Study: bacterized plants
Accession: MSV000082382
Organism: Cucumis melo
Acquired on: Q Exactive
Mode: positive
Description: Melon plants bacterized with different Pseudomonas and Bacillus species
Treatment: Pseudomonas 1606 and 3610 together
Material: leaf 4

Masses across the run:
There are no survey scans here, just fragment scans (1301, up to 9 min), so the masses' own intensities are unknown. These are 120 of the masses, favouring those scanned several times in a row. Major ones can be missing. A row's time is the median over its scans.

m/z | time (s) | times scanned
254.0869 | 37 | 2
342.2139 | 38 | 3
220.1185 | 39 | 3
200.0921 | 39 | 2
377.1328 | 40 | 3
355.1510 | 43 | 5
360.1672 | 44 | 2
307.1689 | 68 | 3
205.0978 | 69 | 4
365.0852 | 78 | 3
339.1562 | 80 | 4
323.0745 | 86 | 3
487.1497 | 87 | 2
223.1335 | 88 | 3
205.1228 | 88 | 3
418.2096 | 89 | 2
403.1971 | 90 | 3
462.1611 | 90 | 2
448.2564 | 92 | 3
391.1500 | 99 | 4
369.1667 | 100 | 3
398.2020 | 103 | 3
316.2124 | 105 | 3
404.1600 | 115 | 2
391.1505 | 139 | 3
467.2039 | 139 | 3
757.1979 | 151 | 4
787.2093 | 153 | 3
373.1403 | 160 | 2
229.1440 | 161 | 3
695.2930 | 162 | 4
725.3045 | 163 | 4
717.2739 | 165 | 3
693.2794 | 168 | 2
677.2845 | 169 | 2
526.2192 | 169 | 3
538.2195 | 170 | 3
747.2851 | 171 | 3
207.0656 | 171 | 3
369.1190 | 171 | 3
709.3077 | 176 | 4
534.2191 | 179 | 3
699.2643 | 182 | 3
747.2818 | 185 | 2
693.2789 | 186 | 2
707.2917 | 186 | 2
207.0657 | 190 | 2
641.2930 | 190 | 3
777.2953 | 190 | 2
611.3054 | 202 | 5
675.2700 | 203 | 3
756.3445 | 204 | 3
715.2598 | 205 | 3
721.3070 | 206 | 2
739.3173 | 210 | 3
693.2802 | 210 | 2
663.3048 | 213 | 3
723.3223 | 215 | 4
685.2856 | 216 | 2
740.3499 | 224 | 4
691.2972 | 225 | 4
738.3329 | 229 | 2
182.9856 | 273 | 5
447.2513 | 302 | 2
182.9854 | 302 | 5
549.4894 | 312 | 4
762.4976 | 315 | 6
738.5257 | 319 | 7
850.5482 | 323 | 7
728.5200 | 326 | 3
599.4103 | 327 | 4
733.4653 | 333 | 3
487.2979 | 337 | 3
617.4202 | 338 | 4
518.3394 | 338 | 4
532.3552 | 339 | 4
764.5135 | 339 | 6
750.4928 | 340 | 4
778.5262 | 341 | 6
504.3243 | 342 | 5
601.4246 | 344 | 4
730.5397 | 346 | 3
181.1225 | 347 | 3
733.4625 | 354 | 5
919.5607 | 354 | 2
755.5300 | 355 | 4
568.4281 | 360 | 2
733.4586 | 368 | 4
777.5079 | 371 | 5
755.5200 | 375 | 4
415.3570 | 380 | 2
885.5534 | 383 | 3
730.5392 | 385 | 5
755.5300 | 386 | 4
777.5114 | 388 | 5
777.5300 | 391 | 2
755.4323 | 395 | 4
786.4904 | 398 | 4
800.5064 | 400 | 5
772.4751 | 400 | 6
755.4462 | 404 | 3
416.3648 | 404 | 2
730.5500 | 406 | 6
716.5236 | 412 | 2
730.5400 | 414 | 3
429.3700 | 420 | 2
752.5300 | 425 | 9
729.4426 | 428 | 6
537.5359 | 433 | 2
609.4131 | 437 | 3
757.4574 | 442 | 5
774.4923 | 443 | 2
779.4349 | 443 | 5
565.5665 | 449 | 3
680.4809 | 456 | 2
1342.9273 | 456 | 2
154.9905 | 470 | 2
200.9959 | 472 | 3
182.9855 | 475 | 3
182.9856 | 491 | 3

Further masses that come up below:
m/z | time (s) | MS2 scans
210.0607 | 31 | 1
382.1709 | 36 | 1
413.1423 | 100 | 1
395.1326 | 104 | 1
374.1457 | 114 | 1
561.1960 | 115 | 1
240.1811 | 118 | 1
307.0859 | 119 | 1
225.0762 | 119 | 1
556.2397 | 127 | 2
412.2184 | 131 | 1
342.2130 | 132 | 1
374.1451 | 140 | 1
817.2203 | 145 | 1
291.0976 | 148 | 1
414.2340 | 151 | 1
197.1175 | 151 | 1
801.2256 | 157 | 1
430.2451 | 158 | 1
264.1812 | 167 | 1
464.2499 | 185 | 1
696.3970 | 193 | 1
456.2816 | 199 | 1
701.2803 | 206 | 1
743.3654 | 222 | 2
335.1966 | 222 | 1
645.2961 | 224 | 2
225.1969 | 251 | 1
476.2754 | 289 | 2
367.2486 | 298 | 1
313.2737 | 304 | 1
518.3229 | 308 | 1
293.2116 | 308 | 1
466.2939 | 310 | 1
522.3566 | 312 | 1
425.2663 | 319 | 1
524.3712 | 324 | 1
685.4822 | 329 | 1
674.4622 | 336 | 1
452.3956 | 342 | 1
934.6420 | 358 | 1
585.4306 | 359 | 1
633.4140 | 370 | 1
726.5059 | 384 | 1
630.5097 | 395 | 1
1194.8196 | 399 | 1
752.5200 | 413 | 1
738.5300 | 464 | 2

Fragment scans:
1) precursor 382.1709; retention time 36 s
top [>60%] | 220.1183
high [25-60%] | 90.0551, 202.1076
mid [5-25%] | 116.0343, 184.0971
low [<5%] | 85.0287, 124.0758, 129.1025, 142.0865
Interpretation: Tentatively CC(C)(COC1OC(CO)C(O)C(O)C1O)C(O)C(=O)NCCC(=O)O or a related isomer (C15H27NO10, [M+H]+). Confidence 0.68.
Chance of each structure for C15H27NO10 [M+H]+:
  CC(C)(COC1OC(CO)C(O)C(O)C1O)C(O)C(=O)NCCC(=O)O (0.23)
  not listed (0.77)
Annotated peaks:
  90.0551 C3H8NO2+
  116.0343 C4H6NO3+
  184.0971 C9H14NO3+
  202.1076 C9H16NO4+
  220.1183 C9H18NO5+

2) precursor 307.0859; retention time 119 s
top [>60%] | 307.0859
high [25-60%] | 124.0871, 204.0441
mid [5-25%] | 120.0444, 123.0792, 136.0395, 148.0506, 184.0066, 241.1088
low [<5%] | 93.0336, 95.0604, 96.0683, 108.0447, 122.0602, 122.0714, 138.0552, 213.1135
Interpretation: Likely Cc1cc(C)nc(NS(=O)(=O)c2ccc(NC=O)cc2)n1 (C13H14N4O3S, [M+H]+). Confidence 0.73.
Chance of each structure for C13H14N4O3S [M+H]+:
  Cc1cc(C)nc(NS(=O)(=O)c2ccc(NC=O)cc2)n1 (0.73)
  not listed (0.27)
Annotated peaks:
  93.0336 C6H5O+
  95.0604 C5H7N2+
  108.0447 C6H6NO+
  120.0444 C7H6NO+ (piece *c1ccc(NC=O)cc1)
  122.0714 C6H8N3+ (piece *Nc1nc(C)cc(C)n1)
  123.0792 C6H9N3+•
  124.0871 C6H10N3+ (piece *Nc1nc(C)cc(C)n1)
  136.0395 C7H6NO2+
  138.0552 C7H8NO2+
  148.0506 C7H6N3O+
  184.0066 C7H6NO3S+ (piece *S(=O)(=O)c1ccc(NC=O)cc1)
  204.0441 C6H10N3O3S+
  241.1088 C13H13N4O+ (H2O2S lost)
  307.0859 precursor

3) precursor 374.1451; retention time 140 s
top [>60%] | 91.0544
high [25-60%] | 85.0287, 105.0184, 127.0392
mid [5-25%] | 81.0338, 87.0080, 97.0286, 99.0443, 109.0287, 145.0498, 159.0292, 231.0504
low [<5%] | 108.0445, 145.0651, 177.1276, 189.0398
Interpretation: Tentatively O=C(O)CC(=O)OCC1OC(OCc2ccccc2)C(O)C(O)C1O or a related isomer (C16H20O9, [M+NH4]+). Confidence 0.56. Class: Organooxygen compounds.
Annotated peaks:
  81.0338 C5H5O+
  85.0287 C4H5O2+
  87.0080 C3H3O3+
  91.0544 C7H7+
  97.0286 C5H5O2+
  99.0443 C5H7O2+
  105.0184 C3H5O4+
  109.0287 C6H5O2+
  127.0392 C6H7O3+
  145.0498 C6H9O4+
  159.0292 C6H7O5+
  231.0504 C9H11O7+

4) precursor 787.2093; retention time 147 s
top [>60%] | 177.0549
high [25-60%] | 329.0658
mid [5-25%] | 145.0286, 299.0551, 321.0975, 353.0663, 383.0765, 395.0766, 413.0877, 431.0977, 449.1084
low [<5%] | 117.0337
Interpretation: COc1cc(C=CC(=O)OCC2OC(OC3C(c4c(O)cc5oc(-c6ccc(O)c(O)c6)cc(=O)c5c4O)OC(CO)C(O)C3O)C(O)C(O)C2O)ccc1O or a close isomer (C37H38O19, [M+H]+). Confidence 0.99.
Chance of each structure for C37H38O19 [M+H]+:
  COc1cc(C=CC(=O)OCC2OC(OC3C(c4c(O)cc5oc(-c6ccc(O)c(O)c6)cc(=O)c5c4O)OC(CO)C(O)C3O)C(O)C(O)C2O)ccc1O (0.19)
  7-O-(6-feruoylglucosyl)isoorientin, COc1cc(C=CC(=O)OCC2OC(Oc3cc4oc(-c5ccc(O)c(O)c5)cc(=O)c4c(O)c3C3OC(CO)C(O)C(O)C3O)C(O)C(O)C2O)ccc1O (0.08)
  not listed (0.73)
Annotated peaks:
  145.0286 C9H5O2+
  177.0549 C10H9O3+
  299.0551 C16H11O6+
  321.0975 C16H17O7+
  329.0658 C17H13O7+
  353.0663 C19H13O7+
  383.0765 C20H15O8+
  395.0766 C21H15O8+
  413.0877 C21H17O9+
  431.0977 C21H19O10+
  449.1084 C21H21O11+

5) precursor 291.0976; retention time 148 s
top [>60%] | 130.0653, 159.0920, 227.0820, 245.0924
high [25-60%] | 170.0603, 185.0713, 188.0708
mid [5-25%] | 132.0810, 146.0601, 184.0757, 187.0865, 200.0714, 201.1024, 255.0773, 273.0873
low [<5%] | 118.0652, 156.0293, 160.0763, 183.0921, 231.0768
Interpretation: [M+H]+ of C14H14N2O5; best candidate, uncertain: Malonyltryptophan, O=C(O)CC(=O)NC(Cc1c[nH]c2ccccc12)C(=O)O. Confidence 0.68.
Chance of each structure for C14H14N2O5 [M+H]+:
  Malonyltryptophan, O=C(O)CC(=O)NC(Cc1c[nH]c2ccccc12)C(=O)O (0.68)
  not listed (0.32)
Annotated peaks:
  130.0653 C9H8N+
  132.0810 C9H10N+
  146.0601 C9H8NO+
  159.0920 C10H11N2+
  160.0763 C10H10NO+
  170.0603 C11H8NO+
  184.0757 C12H10NO+
  185.0713 C11H9N2O+
  187.0865 C11H11N2O+
  188.0708 C11H10NO2+
  200.0714 C12H10NO2+ (C2H5NO3 lost)
  201.1024 C12H13N2O+ (C2H2O4 lost)
  227.0820 C13H11N2O2+ (CH2O2 + H2O lost)
  231.0768 C12H11N2O3+ (C2H4O2 lost)
  245.0924 C13H13N2O3+ (CH2O2 lost)
  255.0773 C14H11N2O3+ (2 H2O lost)
  273.0873 C14H13N2O4+ (H2O lost)

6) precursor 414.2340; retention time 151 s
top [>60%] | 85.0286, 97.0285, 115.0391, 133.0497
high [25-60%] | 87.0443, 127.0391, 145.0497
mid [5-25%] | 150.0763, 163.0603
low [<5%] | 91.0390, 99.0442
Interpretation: Tentatively hexyl 6-O-pentopyranosylhexopyranoside, CCCCCCOC1OC(COC2OCC(O)C(O)C2O)C(O)C(O)C1O or a related isomer (C17H32O10, [M+NH4]+). Confidence 0.53. Class: Fatty Acyls.
Chance of each structure for C17H32O10 [M+NH4]+:
  hexyl 6-O-pentopyranosylhexopyranoside, CCCCCCOC1OC(COC2OCC(O)C(O)C2O)C(O)C(O)C1O (0.42)
  1-Hexanol arabinosylglucoside, CCCCCCOC1OC(COC2OC(CO)C(O)C2O)C(O)C(O)C1O (0.09)
  not listed (0.49)
Annotated peaks:
  85.0286 C4H5O2+
  87.0443 C4H7O2+
  91.0390 C3H7O3+
  97.0285 C5H5O2+
  99.0442 C5H7O2+
  115.0391 C5H7O3+
  127.0391 C6H7O3+
  133.0497 C5H9O4+
  145.0497 C6H9O4+
  150.0763 C5H12NO4+
  163.0603 C6H11O5+

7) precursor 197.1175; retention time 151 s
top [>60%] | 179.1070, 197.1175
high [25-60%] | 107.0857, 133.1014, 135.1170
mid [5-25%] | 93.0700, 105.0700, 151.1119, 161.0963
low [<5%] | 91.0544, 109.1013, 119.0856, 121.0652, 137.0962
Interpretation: C11H16O3, seen as [M+H]+. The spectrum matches Loliolide, CC1(C)CC(O)CC2(C)OC(=O)C=C12 (MSI level 2).
Annotated peaks:
  91.0544 C7H7+
  93.0700 C7H9+
  105.0700 C8H9+ (C3H8O3 lost)
  107.0857 C8H11+ (C3H6O3 lost)
  109.1013 C8H13+ (C3H4O3 lost)
  119.0856 C9H11+ (C2H6O3 lost)
  121.0652 C8H9O+ (C3H8O2 lost)
  133.1014 C10H13+ (CH2O2 + H2O lost)
  135.1170 C10H15+ (CH2O3 lost)
  137.0962 C9H13O+ (C2H4O2 lost)
  151.1119 C10H15O+ (CH2O2 lost)
  161.0963 C11H13O+ (2 H2O lost)
  179.1070 C11H15O2+ (H2O lost)
  197.1175 precursor

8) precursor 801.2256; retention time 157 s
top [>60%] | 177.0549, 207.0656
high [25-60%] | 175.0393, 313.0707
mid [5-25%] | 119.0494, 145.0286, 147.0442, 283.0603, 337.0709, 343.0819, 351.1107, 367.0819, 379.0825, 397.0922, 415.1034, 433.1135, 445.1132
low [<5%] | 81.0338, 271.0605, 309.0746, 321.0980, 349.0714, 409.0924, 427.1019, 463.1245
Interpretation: Tentatively 6'''-O-Sinapoylsaponarin, COc1cc(C=CC(=O)OCC2OC(Oc3cc4oc(-c5ccc(O)cc5)cc(=O)c4c(O)c3C3OC(CO)C(O)C(O)C3O)C(O)C(O)C2O)cc(OC)c1O or a related isomer (C38H40O19, [M+H]+). Confidence 0.52.
Chance of each structure for C38H40O19 [M+H]+:
  6'''-O-Sinapoylsaponarin, COc1cc(C=CC(=O)OCC2OC(Oc3cc4oc(-c5ccc(O)cc5)cc(=O)c4c(O)c3C3OC(CO)C(O)C(O)C3O)C(O)C(O)C2O)cc(OC)c1O (0.15)
  2''-O-(6-sinapoylglucosyl)isovitexin, COc1cc(C=CC(=O)OCC2OC(OC3C(c4c(O)cc5oc(-c6ccc(O)cc6)cc(=O)c5c4O)OC(CO)C(O)C3O)C(O)C(O)C2O)cc(OC)c1O (0.09)
  not listed (0.76)
Annotated peaks:
  119.0494 C8H7O+
  145.0286 C9H5O2+
  147.0442 C9H7O2+
  175.0393 C10H7O3+
  177.0549 C10H9O3+
  207.0656 C11H11O4+
  283.0603 C16H11O5+
  313.0707 C17H13O6+
  321.0980 C16H17O7+
  337.0709 C19H13O6+
  343.0819 C18H15O7+
  367.0819 C20H15O7+
  379.0825 C21H15O7+
  397.0922 C21H17O8+
  409.0924 C22H17O8+
  415.1034 C21H19O9+
  433.1135 C21H21O10+
  445.1132 C22H21O10+
  463.1245 C22H23O11+

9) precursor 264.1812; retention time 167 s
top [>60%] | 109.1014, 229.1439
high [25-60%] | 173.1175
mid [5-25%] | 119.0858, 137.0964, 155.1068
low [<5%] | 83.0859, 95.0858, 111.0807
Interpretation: Tentatively the lipid MG 9:1;O (C12H22O5, [M+NH4]+). Confidence 0.57.
Annotated peaks:
  109.1014 C8H13+
  119.0858 C9H11+
  137.0964 C9H13O+
  155.1068 C9H15O2+
  173.1175 C9H17O3+ (C3H9NO2 lost)
  229.1439 C12H21O4+ (H2O + NH3 lost)

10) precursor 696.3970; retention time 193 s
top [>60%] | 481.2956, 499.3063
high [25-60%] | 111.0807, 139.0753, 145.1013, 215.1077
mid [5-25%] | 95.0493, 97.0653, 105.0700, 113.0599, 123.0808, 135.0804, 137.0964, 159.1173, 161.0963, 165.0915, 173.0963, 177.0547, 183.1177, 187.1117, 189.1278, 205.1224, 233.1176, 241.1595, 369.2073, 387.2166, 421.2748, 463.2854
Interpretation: Tentative: arvenin III (C36H54O12, [M+NH4]+), CC(C)(O)C=CC(=O)C(C)(O)C1C(O)CC2(C)C3CC=C4C(CC(OC5OC(CO)C(O)C(O)C5O)C(=O)C4(C)C)C3(C)C(=O)CC12C, or a close isomer.
Annotated peaks:
  95.0493 C6H7O+
  97.0653 C6H9O+
  105.0700 C8H9+
  111.0807 C7H11O+
  113.0599 C6H9O2+
  123.0808 C8H11O+
  135.0804 C9H11O+
  137.0964 C9H13O+
  139.0753 C8H11O2+
  145.1013 C11H13+
  159.1173 C12H15+
  161.0963 C11H13O+
  173.0963 C12H13O+
  183.1177 C14H15+
  187.1117 C13H15O+
  189.1278 C13H17O+
  241.1595 C17H21O+
  369.2073 C23H29O4+
  387.2166 C23H31O5+
  499.3063 C30H43O6+

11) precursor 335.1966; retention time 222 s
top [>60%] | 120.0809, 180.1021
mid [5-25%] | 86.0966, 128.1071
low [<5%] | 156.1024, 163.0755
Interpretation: Tentatively COC(=O)C(Cc1ccccc1)NC(=O)C(CC(C)C)NC(C)=O or a related isomer (C18H26N2O4, [M+H]+). Confidence 0.63.
Annotated peaks:
  86.0966 C5H12N+
  120.0809 C8H10N+
  128.1071 C7H14NO+
  156.1024 C8H14NO2+
  163.0755 C10H11O2+
  180.1021 C10H14NO2+

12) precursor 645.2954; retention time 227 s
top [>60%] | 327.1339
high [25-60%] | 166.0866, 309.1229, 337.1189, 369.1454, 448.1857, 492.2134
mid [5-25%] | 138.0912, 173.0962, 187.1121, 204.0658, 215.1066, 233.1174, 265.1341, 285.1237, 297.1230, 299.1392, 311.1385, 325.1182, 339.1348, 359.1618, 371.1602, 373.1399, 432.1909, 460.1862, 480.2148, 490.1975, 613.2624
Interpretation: Tentatively C=CC1=C(C)C(CC2=NC(=C3c4[nH]c(Cc5[nH]c(C=O)c(C)c5CCO)c(C)c4C(=O)C3C(=O)OC)C(CCC(=O)O)C2C)NC1=O or a related isomer (C35H40N4O8, [M+H]+). Confidence 0.51.
Chance of each structure for C35H40N4O8 [M+H]+:
  C=CC1=C(C)C(CC2=NC(=C3c4[nH]c(Cc5[nH]c(C=O)c(C)c5CCO)c(C)c4C(=O)C3C(=O)OC)C(CCC(=O)O)C2C)NC1=O (0.30)
  not listed (0.70)
Annotated peaks:
  138.0912 C8H12NO+
  166.0866 C9H12NO2+
  173.0962 C12H13O+
  187.1121 C13H15O+
  204.0658 C11H10NO3+
  215.1066 C14H15O2+
  233.1174 C14H17O3+
  265.1341 C17H17N2O+
  285.1237 C16H17N2O3+
  297.1230 C17H17N2O3+
  299.1392 C17H19N2O3+
  309.1229 C18H17N2O3+
  311.1385 C18H19N2O3+
  325.1182 C18H17N2O4+
  327.1339 C18H19N2O4+
  337.1189 C19H17N2O4+
  339.1348 C19H19N2O4+
  359.1618 C19H23N2O5+
  369.1454 C20H21N2O5+
  371.1602 C20H23N2O5+
  373.1399 C19H21N2O6+
  432.1909 C25H26N3O4+
  448.1857 C25H26N3O5+
  460.1862 C26H26N3O5+
  490.1975 C27H28N3O6+
  492.2134 C27H30N3O6+

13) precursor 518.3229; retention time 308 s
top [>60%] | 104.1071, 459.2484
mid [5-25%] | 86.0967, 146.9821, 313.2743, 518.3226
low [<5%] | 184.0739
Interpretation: LPC 16:0, C24H50NO7P, [M+Na]+ (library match).
Annotated peaks:
  86.0967 C5H12N+
  104.1071 C5H14NO+
  146.9821 C2H5NaO4P+
  313.2743 C19H37O3+
  459.2484 C21H41NaO7P+ (C3H9N lost)
  518.3226 precursor

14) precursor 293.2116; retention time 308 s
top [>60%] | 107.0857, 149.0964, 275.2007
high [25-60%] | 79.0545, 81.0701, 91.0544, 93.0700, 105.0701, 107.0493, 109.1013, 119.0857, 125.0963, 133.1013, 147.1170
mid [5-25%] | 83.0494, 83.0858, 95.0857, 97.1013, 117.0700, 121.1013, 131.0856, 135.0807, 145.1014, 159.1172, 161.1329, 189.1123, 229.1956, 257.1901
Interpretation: Tentatively the lipid FA 18:4;O (C18H28O3, [M+H]+). Confidence 0.54.
Annotated peaks:
  79.0545 C6H7+
  81.0701 C6H9+
  83.0494 C5H7O+
  83.0858 C6H11+
  91.0544 C7H7+
  93.0700 C7H9+
  95.0857 C7H11+
  97.1013 C7H13+
  105.0701 C8H9+
  107.0493 C7H7O+
  107.0857 C8H11+
  109.1013 C8H13+
  117.0700 C9H9+
  119.0857 C9H11+
  121.1013 C9H13+
  125.0963 C8H13O+
  131.0856 C10H11+
  133.1013 C10H13+
  135.0807 C9H11O+
  145.1014 C11H13+
  147.1170 C11H15+
  149.0964 C10H13O+
  159.1172 C12H15+
  161.1329 C12H17+
  229.1956 C17H25+ (CH2O2 + H2O lost)
  257.1901 C18H25O+ (2 H2O lost)
  275.2007 C18H27O2+ (H2O lost)

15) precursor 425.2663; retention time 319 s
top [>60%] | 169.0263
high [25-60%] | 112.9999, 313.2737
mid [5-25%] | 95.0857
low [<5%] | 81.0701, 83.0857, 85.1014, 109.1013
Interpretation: Tentatively CCCCCCCCCCCCCCCC(=O)OCC(O)COP(=O)(O)OC or a related isomer (C20H41O7P, [M+H]+). Confidence 0.62.
Annotated peaks:
  85.1014 C6H13+
  95.0857 C7H11+
  112.9999 CH6O4P+
  169.0263 C4H10O5P+
  313.2737 C19H37O3+

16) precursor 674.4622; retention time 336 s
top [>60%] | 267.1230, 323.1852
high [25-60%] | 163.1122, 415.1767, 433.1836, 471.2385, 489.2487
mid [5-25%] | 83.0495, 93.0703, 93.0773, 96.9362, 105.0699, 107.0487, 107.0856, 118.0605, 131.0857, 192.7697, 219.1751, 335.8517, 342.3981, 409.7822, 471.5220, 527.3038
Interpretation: Likely CC(C)(C)c1cc(CCC(=O)OCC(CO)(CO)COC(=O)CCc2cc(C(C)(C)C)c(O)c(C(C)(C)C)c2)cc(C(C)(C)C)c1O (C39H60O8, [M+NH4]+). Confidence 0.75.
Chance of each structure for C39H60O8 [M+NH4]+:
  CC(C)(C)c1cc(CCC(=O)OCC(CO)(CO)COC(=O)CCc2cc(C(C)(C)C)c(O)c(C(C)(C)C)c2)cc(C(C)(C)C)c1O (0.75)
  not listed (0.25)
Annotated peaks:
  83.0495 C5H7O+
  93.0703 C7H9+
  105.0699 C8H9+
  107.0487 C7H7O+ hydroxybenzyl
  107.0856 C8H11+
  131.0857 C10H11+
  163.1122 C11H15O+
  219.1751 C15H23O+ (piece *Cc1cc(C(C)(C)C)c(O)c(C(C)(C)C)c1)
  267.1230 C14H19O5+
  323.1852 C18H27O5+
  489.2487 C27H37O8+

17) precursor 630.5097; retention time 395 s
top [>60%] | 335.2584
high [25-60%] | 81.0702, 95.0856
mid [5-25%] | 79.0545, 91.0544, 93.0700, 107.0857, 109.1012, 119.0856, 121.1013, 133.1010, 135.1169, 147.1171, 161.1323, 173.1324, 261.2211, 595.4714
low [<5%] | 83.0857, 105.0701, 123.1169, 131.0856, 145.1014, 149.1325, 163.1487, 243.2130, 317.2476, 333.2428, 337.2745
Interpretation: Lipid: DG 18:3_18:3 (C39H64O5, [M+NH4]+).
Annotated peaks:
  79.0545 C6H7+
  81.0702 C6H9+
  83.0857 C6H11+
  91.0544 C7H7+
  93.0700 C7H9+
  95.0856 C7H11+
  105.0701 C8H9+
  107.0857 C8H11+
  109.1012 C8H13+
  119.0856 C9H11+
  121.1013 C9H13+
  123.1169 C9H15+
  131.0856 C10H11+
  133.1010 C10H13+
  135.1169 C10H15+
  145.1014 C11H13+
  147.1171 C11H15+
  149.1325 C11H17+
  161.1323 C12H17+
  163.1487 C12H19+
  173.1324 C13H17+
  261.2211 C18H29O+
  335.2584 C21H35O3+
  337.2745 C21H37O3+
  595.4714 C39H63O4+ (H2O + NH3 lost)

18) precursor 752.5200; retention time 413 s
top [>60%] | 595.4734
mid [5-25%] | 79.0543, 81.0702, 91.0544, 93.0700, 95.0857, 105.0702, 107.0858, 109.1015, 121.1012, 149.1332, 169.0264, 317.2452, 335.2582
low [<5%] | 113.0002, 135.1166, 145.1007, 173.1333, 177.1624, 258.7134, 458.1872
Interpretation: Tentatively CCC=CCC=CCC=CCC=CCCCCC(=O)OC(COC(=O)CCCCCCCC=CCC=CCCCCCC)COP(=O)(O)OCC or a related isomer (C42H71O8P, [M+NH4]+). Confidence 0.52.
Annotated peaks:
  79.0543 C6H7+
  81.0702 C6H9+
  91.0544 C7H7+
  93.0700 C7H9+
  95.0857 C7H11+
  105.0702 C8H9+
  107.0858 C8H11+
  109.1015 C8H13+
  113.0002 CH6O4P+
  121.1012 C9H13+
  149.1332 C11H17+
  169.0264 C4H10O5P+
  173.1333 C13H17+
  335.2582 C21H35O3+
  595.4734 C39H63O4+

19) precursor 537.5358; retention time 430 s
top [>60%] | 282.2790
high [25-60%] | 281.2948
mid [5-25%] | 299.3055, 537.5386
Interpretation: [M+H]+ of C34H68N2O2; probably N-[2-(hexadecanoylamino)ethyl]hexadecanamide, CCCCCCCCCCCCCCCC(=O)NCCNC(=O)CCCCCCCCCCCCCCC or a near isomer. Confidence 0.73.
Annotated peaks:
  281.2948 C18H37N2+
  282.2790 C18H36NO+
  299.3055 C18H39N2O+
  537.5386 precursor

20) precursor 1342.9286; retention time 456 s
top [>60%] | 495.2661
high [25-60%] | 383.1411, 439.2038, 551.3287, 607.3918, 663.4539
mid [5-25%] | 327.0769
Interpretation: [2M+NH4]+ of C42H63O4P; best candidate, uncertain: Tris(2,4-di-tert-butylphenyl)phosphate, CC(C)(C)c1ccc(OP(=O)(Oc2ccc(C(C)(C)C)cc2C(C)(C)C)Oc2ccc(C(C)(C)C)cc2C(C)(C)C)c(C(C)(C)C)c1. Another ion of the same compound would help confirm this. Confidence 0.63.
Annotated peaks:
  327.0769 C11H21O7P2+
  383.1411 C22H24O4P+
  439.2038 C26H32O4P+

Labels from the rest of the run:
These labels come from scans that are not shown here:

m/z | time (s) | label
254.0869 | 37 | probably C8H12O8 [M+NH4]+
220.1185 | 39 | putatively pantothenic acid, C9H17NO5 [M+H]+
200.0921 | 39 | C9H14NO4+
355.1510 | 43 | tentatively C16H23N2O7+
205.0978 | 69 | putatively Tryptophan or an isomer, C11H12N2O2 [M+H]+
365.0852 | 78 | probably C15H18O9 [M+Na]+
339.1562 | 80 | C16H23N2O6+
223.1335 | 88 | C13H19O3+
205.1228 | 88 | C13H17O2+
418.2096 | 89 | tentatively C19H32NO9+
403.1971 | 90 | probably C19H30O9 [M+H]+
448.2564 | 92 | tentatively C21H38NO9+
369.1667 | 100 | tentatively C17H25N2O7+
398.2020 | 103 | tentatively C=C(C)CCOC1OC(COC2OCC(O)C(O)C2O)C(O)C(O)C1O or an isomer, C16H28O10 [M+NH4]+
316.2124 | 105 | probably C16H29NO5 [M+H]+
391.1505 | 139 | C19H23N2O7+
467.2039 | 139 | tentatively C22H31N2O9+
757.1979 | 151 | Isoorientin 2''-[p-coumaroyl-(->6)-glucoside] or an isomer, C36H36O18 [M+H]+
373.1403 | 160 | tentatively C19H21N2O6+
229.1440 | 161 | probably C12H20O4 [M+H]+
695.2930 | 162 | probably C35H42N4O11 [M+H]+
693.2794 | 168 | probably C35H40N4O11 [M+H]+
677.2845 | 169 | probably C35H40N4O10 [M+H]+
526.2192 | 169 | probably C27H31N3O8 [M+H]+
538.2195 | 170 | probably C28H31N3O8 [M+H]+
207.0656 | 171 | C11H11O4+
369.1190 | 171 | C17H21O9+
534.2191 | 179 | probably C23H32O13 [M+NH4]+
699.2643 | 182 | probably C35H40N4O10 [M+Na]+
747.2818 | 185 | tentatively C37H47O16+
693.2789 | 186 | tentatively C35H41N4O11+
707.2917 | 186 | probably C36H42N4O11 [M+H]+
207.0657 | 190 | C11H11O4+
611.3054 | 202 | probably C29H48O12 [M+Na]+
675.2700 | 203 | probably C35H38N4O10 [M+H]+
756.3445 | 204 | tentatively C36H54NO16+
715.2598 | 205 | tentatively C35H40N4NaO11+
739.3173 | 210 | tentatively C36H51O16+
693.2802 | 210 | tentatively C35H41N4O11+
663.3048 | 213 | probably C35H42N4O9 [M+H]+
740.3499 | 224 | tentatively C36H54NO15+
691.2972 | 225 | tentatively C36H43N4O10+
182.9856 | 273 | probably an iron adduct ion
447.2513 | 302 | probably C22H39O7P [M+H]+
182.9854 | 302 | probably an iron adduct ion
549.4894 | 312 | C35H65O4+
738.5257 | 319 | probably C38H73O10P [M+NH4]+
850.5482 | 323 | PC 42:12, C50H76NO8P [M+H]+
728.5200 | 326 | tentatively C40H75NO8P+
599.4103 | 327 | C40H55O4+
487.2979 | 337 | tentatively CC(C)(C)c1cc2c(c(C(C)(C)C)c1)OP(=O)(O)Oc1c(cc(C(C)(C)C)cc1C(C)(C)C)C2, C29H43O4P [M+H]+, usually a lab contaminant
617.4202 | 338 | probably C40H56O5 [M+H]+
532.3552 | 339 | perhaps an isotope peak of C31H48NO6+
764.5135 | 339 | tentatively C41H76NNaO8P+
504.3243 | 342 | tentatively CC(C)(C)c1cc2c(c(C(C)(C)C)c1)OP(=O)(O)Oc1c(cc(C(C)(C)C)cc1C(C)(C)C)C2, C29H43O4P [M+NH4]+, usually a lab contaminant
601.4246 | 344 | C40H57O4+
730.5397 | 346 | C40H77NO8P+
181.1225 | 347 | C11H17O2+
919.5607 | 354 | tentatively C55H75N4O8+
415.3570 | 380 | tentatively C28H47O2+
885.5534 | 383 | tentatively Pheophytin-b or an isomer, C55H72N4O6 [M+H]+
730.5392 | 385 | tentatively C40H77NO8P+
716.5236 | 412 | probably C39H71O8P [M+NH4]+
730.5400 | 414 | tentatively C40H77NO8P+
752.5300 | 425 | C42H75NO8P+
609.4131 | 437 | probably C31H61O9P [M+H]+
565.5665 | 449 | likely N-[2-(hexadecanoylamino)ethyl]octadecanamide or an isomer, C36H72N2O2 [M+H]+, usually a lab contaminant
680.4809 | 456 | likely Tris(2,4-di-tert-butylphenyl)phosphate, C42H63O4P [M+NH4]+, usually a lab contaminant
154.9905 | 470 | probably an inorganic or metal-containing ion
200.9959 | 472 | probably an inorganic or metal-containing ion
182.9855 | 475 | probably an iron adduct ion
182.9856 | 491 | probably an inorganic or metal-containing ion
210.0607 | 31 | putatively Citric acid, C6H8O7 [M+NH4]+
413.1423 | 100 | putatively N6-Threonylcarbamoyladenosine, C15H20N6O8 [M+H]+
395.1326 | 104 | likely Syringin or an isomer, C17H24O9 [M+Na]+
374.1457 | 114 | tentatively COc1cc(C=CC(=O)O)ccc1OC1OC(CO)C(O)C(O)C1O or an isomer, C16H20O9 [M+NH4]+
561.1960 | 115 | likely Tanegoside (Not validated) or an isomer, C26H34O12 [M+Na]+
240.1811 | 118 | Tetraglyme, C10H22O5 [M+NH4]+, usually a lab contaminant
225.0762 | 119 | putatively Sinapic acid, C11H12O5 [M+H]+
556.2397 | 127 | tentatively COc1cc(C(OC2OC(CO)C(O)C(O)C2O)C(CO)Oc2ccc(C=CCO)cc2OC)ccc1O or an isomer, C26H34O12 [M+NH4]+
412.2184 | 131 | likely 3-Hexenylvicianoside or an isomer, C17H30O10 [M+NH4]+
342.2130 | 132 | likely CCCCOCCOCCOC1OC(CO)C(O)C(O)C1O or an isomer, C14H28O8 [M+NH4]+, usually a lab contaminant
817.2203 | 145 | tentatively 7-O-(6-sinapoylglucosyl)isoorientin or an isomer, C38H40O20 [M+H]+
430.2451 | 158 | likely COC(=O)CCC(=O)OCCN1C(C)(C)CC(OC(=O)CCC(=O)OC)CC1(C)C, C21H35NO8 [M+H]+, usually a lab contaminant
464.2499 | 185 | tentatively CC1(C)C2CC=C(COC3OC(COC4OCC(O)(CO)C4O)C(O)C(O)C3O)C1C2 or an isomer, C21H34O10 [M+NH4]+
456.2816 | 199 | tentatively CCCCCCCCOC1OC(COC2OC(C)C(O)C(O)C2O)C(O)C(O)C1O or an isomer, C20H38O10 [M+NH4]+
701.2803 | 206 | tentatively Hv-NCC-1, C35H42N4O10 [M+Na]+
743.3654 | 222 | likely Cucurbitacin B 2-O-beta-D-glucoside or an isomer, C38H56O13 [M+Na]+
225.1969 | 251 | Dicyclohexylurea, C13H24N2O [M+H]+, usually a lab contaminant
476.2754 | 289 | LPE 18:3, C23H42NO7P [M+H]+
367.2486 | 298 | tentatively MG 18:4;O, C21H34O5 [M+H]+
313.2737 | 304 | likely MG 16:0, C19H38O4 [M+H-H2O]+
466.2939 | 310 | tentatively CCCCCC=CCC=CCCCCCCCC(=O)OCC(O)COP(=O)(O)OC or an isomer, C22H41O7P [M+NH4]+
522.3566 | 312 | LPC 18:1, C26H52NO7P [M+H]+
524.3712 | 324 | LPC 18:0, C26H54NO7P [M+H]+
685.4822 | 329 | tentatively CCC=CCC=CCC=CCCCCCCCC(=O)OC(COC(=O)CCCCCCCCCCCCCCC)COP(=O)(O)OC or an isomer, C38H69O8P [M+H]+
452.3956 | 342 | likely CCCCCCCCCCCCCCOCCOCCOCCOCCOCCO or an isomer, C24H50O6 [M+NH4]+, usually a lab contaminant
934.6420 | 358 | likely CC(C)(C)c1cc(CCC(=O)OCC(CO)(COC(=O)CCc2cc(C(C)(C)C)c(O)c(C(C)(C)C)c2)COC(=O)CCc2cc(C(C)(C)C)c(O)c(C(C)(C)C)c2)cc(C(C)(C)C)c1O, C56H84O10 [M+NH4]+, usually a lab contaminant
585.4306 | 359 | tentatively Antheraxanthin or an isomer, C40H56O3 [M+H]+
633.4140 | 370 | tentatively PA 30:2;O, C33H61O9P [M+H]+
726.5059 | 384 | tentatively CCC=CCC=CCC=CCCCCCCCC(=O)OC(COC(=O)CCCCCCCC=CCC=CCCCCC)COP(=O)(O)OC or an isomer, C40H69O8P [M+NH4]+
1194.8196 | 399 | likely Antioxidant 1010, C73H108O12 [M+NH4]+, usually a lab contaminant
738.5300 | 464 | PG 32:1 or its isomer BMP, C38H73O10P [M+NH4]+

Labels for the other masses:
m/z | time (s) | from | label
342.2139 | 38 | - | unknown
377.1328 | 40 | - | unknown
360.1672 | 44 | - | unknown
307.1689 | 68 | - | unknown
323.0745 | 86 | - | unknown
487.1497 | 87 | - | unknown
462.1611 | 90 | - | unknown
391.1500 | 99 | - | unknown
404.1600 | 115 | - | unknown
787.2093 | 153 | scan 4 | COc1cc(C=CC(=O)OCC2OC(OC3C(c4c(O)cc5oc(-c6ccc(O)c(O)c6)cc(=O)c5c4O)OC(CO)C(O)C3O)C(O)C(O)C2O)ccc1O or an isomer, C37H38O19 [M+H]+
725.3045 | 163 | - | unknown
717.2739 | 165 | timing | probably [M+Na]+ of the molecule that gives 695.2930 (C35H42N4O11)
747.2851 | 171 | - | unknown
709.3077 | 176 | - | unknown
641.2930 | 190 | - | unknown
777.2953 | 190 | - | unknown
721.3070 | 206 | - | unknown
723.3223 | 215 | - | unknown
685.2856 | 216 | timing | probably [M+Na]+ of the molecule that gives 663.3048 (C35H42N4O9)
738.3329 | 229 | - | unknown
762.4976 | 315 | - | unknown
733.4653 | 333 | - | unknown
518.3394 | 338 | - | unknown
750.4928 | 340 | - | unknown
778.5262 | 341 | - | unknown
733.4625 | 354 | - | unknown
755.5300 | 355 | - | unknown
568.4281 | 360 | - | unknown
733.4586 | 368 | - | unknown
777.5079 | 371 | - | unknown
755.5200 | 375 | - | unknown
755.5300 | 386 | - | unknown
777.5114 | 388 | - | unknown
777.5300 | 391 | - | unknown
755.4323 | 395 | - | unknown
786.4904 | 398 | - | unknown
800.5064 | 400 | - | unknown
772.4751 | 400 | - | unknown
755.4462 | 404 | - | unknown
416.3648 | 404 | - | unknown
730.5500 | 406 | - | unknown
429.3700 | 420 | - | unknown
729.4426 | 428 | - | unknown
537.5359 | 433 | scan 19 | likely N-[2-(hexadecanoylamino)ethyl]hexadecanamide or an isomer, C34H68N2O2 [M+H]+, usually a lab contaminant
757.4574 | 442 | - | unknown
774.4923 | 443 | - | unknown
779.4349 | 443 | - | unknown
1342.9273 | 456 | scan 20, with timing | probably [2M+NH4]+ of the molecule that gives 680.4809 (likely Tris(2,4-di-tert-butylphenyl)phosphate), usually a lab contaminant
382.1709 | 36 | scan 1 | tentatively CC(C)(COC1OC(CO)C(O)C(O)C1O)C(O)C(=O)NCCC(=O)O or an isomer, C15H27NO10 [M+H]+
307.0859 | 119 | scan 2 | likely Cc1cc(C)nc(NS(=O)(=O)c2ccc(NC=O)cc2)n1, C13H14N4O3S [M+H]+
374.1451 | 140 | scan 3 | tentatively O=C(O)CC(=O)OCC1OC(OCc2ccccc2)C(O)C(O)C1O or an isomer, C16H20O9 [M+NH4]+
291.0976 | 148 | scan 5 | tentatively Malonyltryptophan, C14H14N2O5 [M+H]+
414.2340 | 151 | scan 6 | tentatively hexyl 6-O-pentopyranosylhexopyranoside or an isomer, C17H32O10 [M+NH4]+
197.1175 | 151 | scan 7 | putatively Loliolide, C11H16O3 [M+H]+
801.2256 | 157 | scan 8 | tentatively 6'''-O-Sinapoylsaponarin or an isomer, C38H40O19 [M+H]+
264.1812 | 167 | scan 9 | tentatively MG 9:1;O, C12H22O5 [M+NH4]+
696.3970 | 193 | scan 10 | tentatively arvenin III or an isomer, C36H54O12 [M+NH4]+
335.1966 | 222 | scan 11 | tentatively COC(=O)C(Cc1ccccc1)NC(=O)C(CC(C)C)NC(C)=O or an isomer, C18H26N2O4 [M+H]+
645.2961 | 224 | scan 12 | tentatively C=CC1=C(C)C(CC2=NC(=C3c4[nH]c(Cc5[nH]c(C=O)c(C)c5CCO)c(C)c4C(=O)C3C(=O)OC)C(CCC(=O)O)C2C)NC1=O or an isomer, C35H40N4O8 [M+H]+
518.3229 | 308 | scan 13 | putatively LPC 16:0, C24H50NO7P [M+Na]+
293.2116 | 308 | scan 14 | tentatively FA 18:4;O, C18H28O3 [M+H]+
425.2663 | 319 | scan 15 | tentatively CCCCCCCCCCCCCCCC(=O)OCC(O)COP(=O)(O)OC or an isomer, C20H41O7P [M+H]+
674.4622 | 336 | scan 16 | likely CC(C)(C)c1cc(CCC(=O)OCC(CO)(CO)COC(=O)CCc2cc(C(C)(C)C)c(O)c(C(C)(C)C)c2)cc(C(C)(C)C)c1O, C39H60O8 [M+NH4]+, usually a lab contaminant
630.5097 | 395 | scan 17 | DG 18:3_18:3, C39H64O5 [M+NH4]+
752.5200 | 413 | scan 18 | tentatively CCC=CCC=CCC=CCC=CCCCCC(=O)OC(COC(=O)CCCCCCCC=CCC=CCCCCCC)COP(=O)(O)OCC or an isomer, C42H71O8P [M+NH4]+

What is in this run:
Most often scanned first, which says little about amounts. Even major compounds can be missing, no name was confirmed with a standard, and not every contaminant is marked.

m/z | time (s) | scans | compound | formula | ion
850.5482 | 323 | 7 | PC 42:12 | C50H76NO8P | [M+H]+
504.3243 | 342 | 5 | tentatively CC(C)(C)c1cc2c(c(C(C)(C)C)c1)OP(=O)(O)Oc1c(cc(C(C)(C)C)cc1C(C)(C)C)C2, usually a lab contaminant | C29H43O4P | [M+NH4]+
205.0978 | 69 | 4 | putatively Tryptophan or an isomer | C11H12N2O2 | [M+H]+
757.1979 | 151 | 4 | Isoorientin 2''-[p-coumaroyl-(->6)-glucoside] or an isomer | C36H36O18 | [M+H]+
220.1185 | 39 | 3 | putatively pantothenic acid | C9H17NO5 | [M+H]+
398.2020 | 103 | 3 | tentatively C=C(C)CCOC1OC(COC2OCC(O)C(O)C2O)C(O)C(O)C1O or an isomer | C16H28O10 | [M+NH4]+
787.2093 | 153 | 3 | COc1cc(C=CC(=O)OCC2OC(OC3C(c4c(O)cc5oc(-c6ccc(O)c(O)c6)cc(=O)c5c4O)OC(CO)C(O)C3O)C(O)C(O)C2O)ccc1O or an isomer | C37H38O19 | [M+H]+
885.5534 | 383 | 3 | tentatively Pheophytin-b or an isomer | C55H72N4O6 | [M+H]+
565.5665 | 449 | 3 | likely N-[2-(hexadecanoylamino)ethyl]octadecanamide or an isomer, usually a lab contaminant | C36H72N2O2 | [M+H]+
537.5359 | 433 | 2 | likely N-[2-(hexadecanoylamino)ethyl]hexadecanamide or an isomer, usually a lab contaminant | C34H68N2O2 | [M+H]+
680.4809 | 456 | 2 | likely Tris(2,4-di-tert-butylphenyl)phosphate, usually a lab contaminant | C42H63O4P | [M+NH4]+
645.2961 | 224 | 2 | tentatively C=CC1=C(C)C(CC2=NC(=C3c4[nH]c(Cc5[nH]c(C=O)c(C)c5CCO)c(C)c4C(=O)C3C(=O)OC)C(CCC(=O)O)C2C)NC1=O or an isomer | C35H40N4O8 | [M+H]+
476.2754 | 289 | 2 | LPE 18:3 | C23H42NO7P | [M+H]+
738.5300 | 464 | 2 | PG 32:1 or its isomer BMP | C38H73O10P | [M+NH4]+
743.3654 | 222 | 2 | likely Cucurbitacin B 2-O-beta-D-glucoside or an isomer | C38H56O13 | [M+Na]+
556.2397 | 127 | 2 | tentatively COc1cc(C(OC2OC(CO)C(O)C(O)C2O)C(CO)Oc2ccc(C=CCO)cc2OC)ccc1O or an isomer | C26H34O12 | [M+NH4]+
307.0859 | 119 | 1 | likely Cc1cc(C)nc(NS(=O)(=O)c2ccc(NC=O)cc2)n1 | C13H14N4O3S | [M+H]+
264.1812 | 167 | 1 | tentatively MG 9:1;O | C12H22O5 | [M+NH4]+
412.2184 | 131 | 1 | likely 3-Hexenylvicianoside or an isomer | C17H30O10 | [M+NH4]+
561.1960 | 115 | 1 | likely Tanegoside (Not validated) or an isomer | C26H34O12 | [M+Na]+
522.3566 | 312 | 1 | LPC 18:1 | C26H52NO7P | [M+H]+
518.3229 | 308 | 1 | putatively LPC 16:0 | C24H50NO7P | [M+Na]+
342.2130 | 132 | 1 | likely CCCCOCCOCCOC1OC(CO)C(O)C(O)C1O or an isomer, usually a lab contaminant | C14H28O8 | [M+NH4]+
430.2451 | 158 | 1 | likely COC(=O)CCC(=O)OCCN1C(C)(C)CC(OC(=O)CCC(=O)OC)CC1(C)C, usually a lab contaminant | C21H35NO8 | [M+H]+
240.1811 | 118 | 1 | Tetraglyme, usually a lab contaminant | C10H22O5 | [M+NH4]+
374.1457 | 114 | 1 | tentatively COc1cc(C=CC(=O)O)ccc1OC1OC(CO)C(O)C(O)C1O or an isomer | C16H20O9 | [M+NH4]+
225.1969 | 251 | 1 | Dicyclohexylurea, usually a lab contaminant | C13H24N2O | [M+H]+
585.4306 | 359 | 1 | tentatively Antheraxanthin or an isomer | C40H56O3 | [M+H]+
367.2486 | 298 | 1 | tentatively MG 18:4;O | C21H34O5 | [M+H]+
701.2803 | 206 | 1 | tentatively Hv-NCC-1 | C35H42N4O10 | [M+Na]+
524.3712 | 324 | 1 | LPC 18:0 | C26H54NO7P | [M+H]+
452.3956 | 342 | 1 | likely CCCCCCCCCCCCCCOCCOCCOCCOCCOCCO or an isomer, usually a lab contaminant | C24H50O6 | [M+NH4]+
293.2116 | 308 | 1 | tentatively FA 18:4;O | C18H28O3 | [M+H]+
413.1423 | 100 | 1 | putatively N6-Threonylcarbamoyladenosine | C15H20N6O8 | [M+H]+
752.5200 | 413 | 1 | tentatively CCC=CCC=CCC=CCC=CCCCCC(=O)OC(COC(=O)CCCCCCCC=CCC=CCCCCCC)COP(=O)(O)OCC or an isomer | C42H71O8P | [M+NH4]+
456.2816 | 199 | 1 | tentatively CCCCCCCCOC1OC(COC2OC(C)C(O)C(O)C2O)C(O)C(O)C1O or an isomer | C20H38O10 | [M+NH4]+
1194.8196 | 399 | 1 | likely Antioxidant 1010, usually a lab contaminant | C73H108O12 | [M+NH4]+
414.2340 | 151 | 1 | tentatively hexyl 6-O-pentopyranosylhexopyranoside or an isomer | C17H32O10 | [M+NH4]+
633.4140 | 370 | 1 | tentatively PA 30:2;O | C33H61O9P | [M+H]+
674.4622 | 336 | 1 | likely CC(C)(C)c1cc(CCC(=O)OCC(CO)(CO)COC(=O)CCc2cc(C(C)(C)C)c(O)c(C(C)(C)C)c2)cc(C(C)(C)C)c1O, usually a lab contaminant | C39H60O8 | [M+NH4]+
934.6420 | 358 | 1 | likely CC(C)(C)c1cc(CCC(=O)OCC(CO)(COC(=O)CCc2cc(C(C)(C)C)c(O)c(C(C)(C)C)c2)COC(=O)CCc2cc(C(C)(C)C)c(O)c(C(C)(C)C)c2)cc(C(C)(C)C)c1O, usually a lab contaminant | C56H84O10 | [M+NH4]+
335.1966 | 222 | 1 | tentatively COC(=O)C(Cc1ccccc1)NC(=O)C(CC(C)C)NC(C)=O or an isomer | C18H26N2O4 | [M+H]+
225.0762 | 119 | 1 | putatively Sinapic acid | C11H12O5 | [M+H]+
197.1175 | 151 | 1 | putatively Loliolide | C11H16O3 | [M+H]+
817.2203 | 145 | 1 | tentatively 7-O-(6-sinapoylglucosyl)isoorientin or an isomer | C38H40O20 | [M+H]+
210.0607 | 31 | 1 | putatively Citric acid | C6H8O7 | [M+NH4]+
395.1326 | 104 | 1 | likely Syringin or an isomer | C17H24O9 | [M+Na]+
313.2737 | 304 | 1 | likely MG 16:0 | C19H38O4 | [M+H-H2O]+
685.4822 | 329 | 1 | tentatively CCC=CCC=CCC=CCCCCCCCC(=O)OC(COC(=O)CCCCCCCCCCCCCCC)COP(=O)(O)OC or an isomer | C38H69O8P | [M+H]+
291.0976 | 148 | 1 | tentatively Malonyltryptophan | C14H14N2O5 | [M+H]+
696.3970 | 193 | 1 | tentatively arvenin III or an isomer | C36H54O12 | [M+NH4]+
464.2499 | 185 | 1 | tentatively CC1(C)C2CC=C(COC3OC(COC4OCC(O)(CO)C4O)C(O)C(O)C3O)C1C2 or an isomer | C21H34O10 | [M+NH4]+
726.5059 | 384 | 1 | tentatively CCC=CCC=CCC=CCCCCCCCC(=O)OC(COC(=O)CCCCCCCC=CCC=CCCCCC)COP(=O)(O)OC or an isomer | C40H69O8P | [M+NH4]+
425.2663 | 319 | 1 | tentatively CCCCCCCCCCCCCCCC(=O)OCC(O)COP(=O)(O)OC or an isomer | C20H41O7P | [M+H]+
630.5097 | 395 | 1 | DG 18:3_18:3 | C39H64O5 | [M+NH4]+
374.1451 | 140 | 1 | tentatively O=C(O)CC(=O)OCC1OC(OCc2ccccc2)C(O)C(O)C1O or an isomer | C16H20O9 | [M+NH4]+
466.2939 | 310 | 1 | tentatively CCCCCC=CCC=CCCCCCCCC(=O)OCC(O)COP(=O)(O)OC or an isomer | C22H41O7P | [M+NH4]+
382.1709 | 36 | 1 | tentatively CC(C)(COC1OC(CO)C(O)C(O)C1O)C(O)C(=O)NCCC(=O)O or an isomer | C15H27NO10 | [M+H]+
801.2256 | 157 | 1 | tentatively 6'''-O-Sinapoylsaponarin or an isomer | C38H40O19 | [M+H]+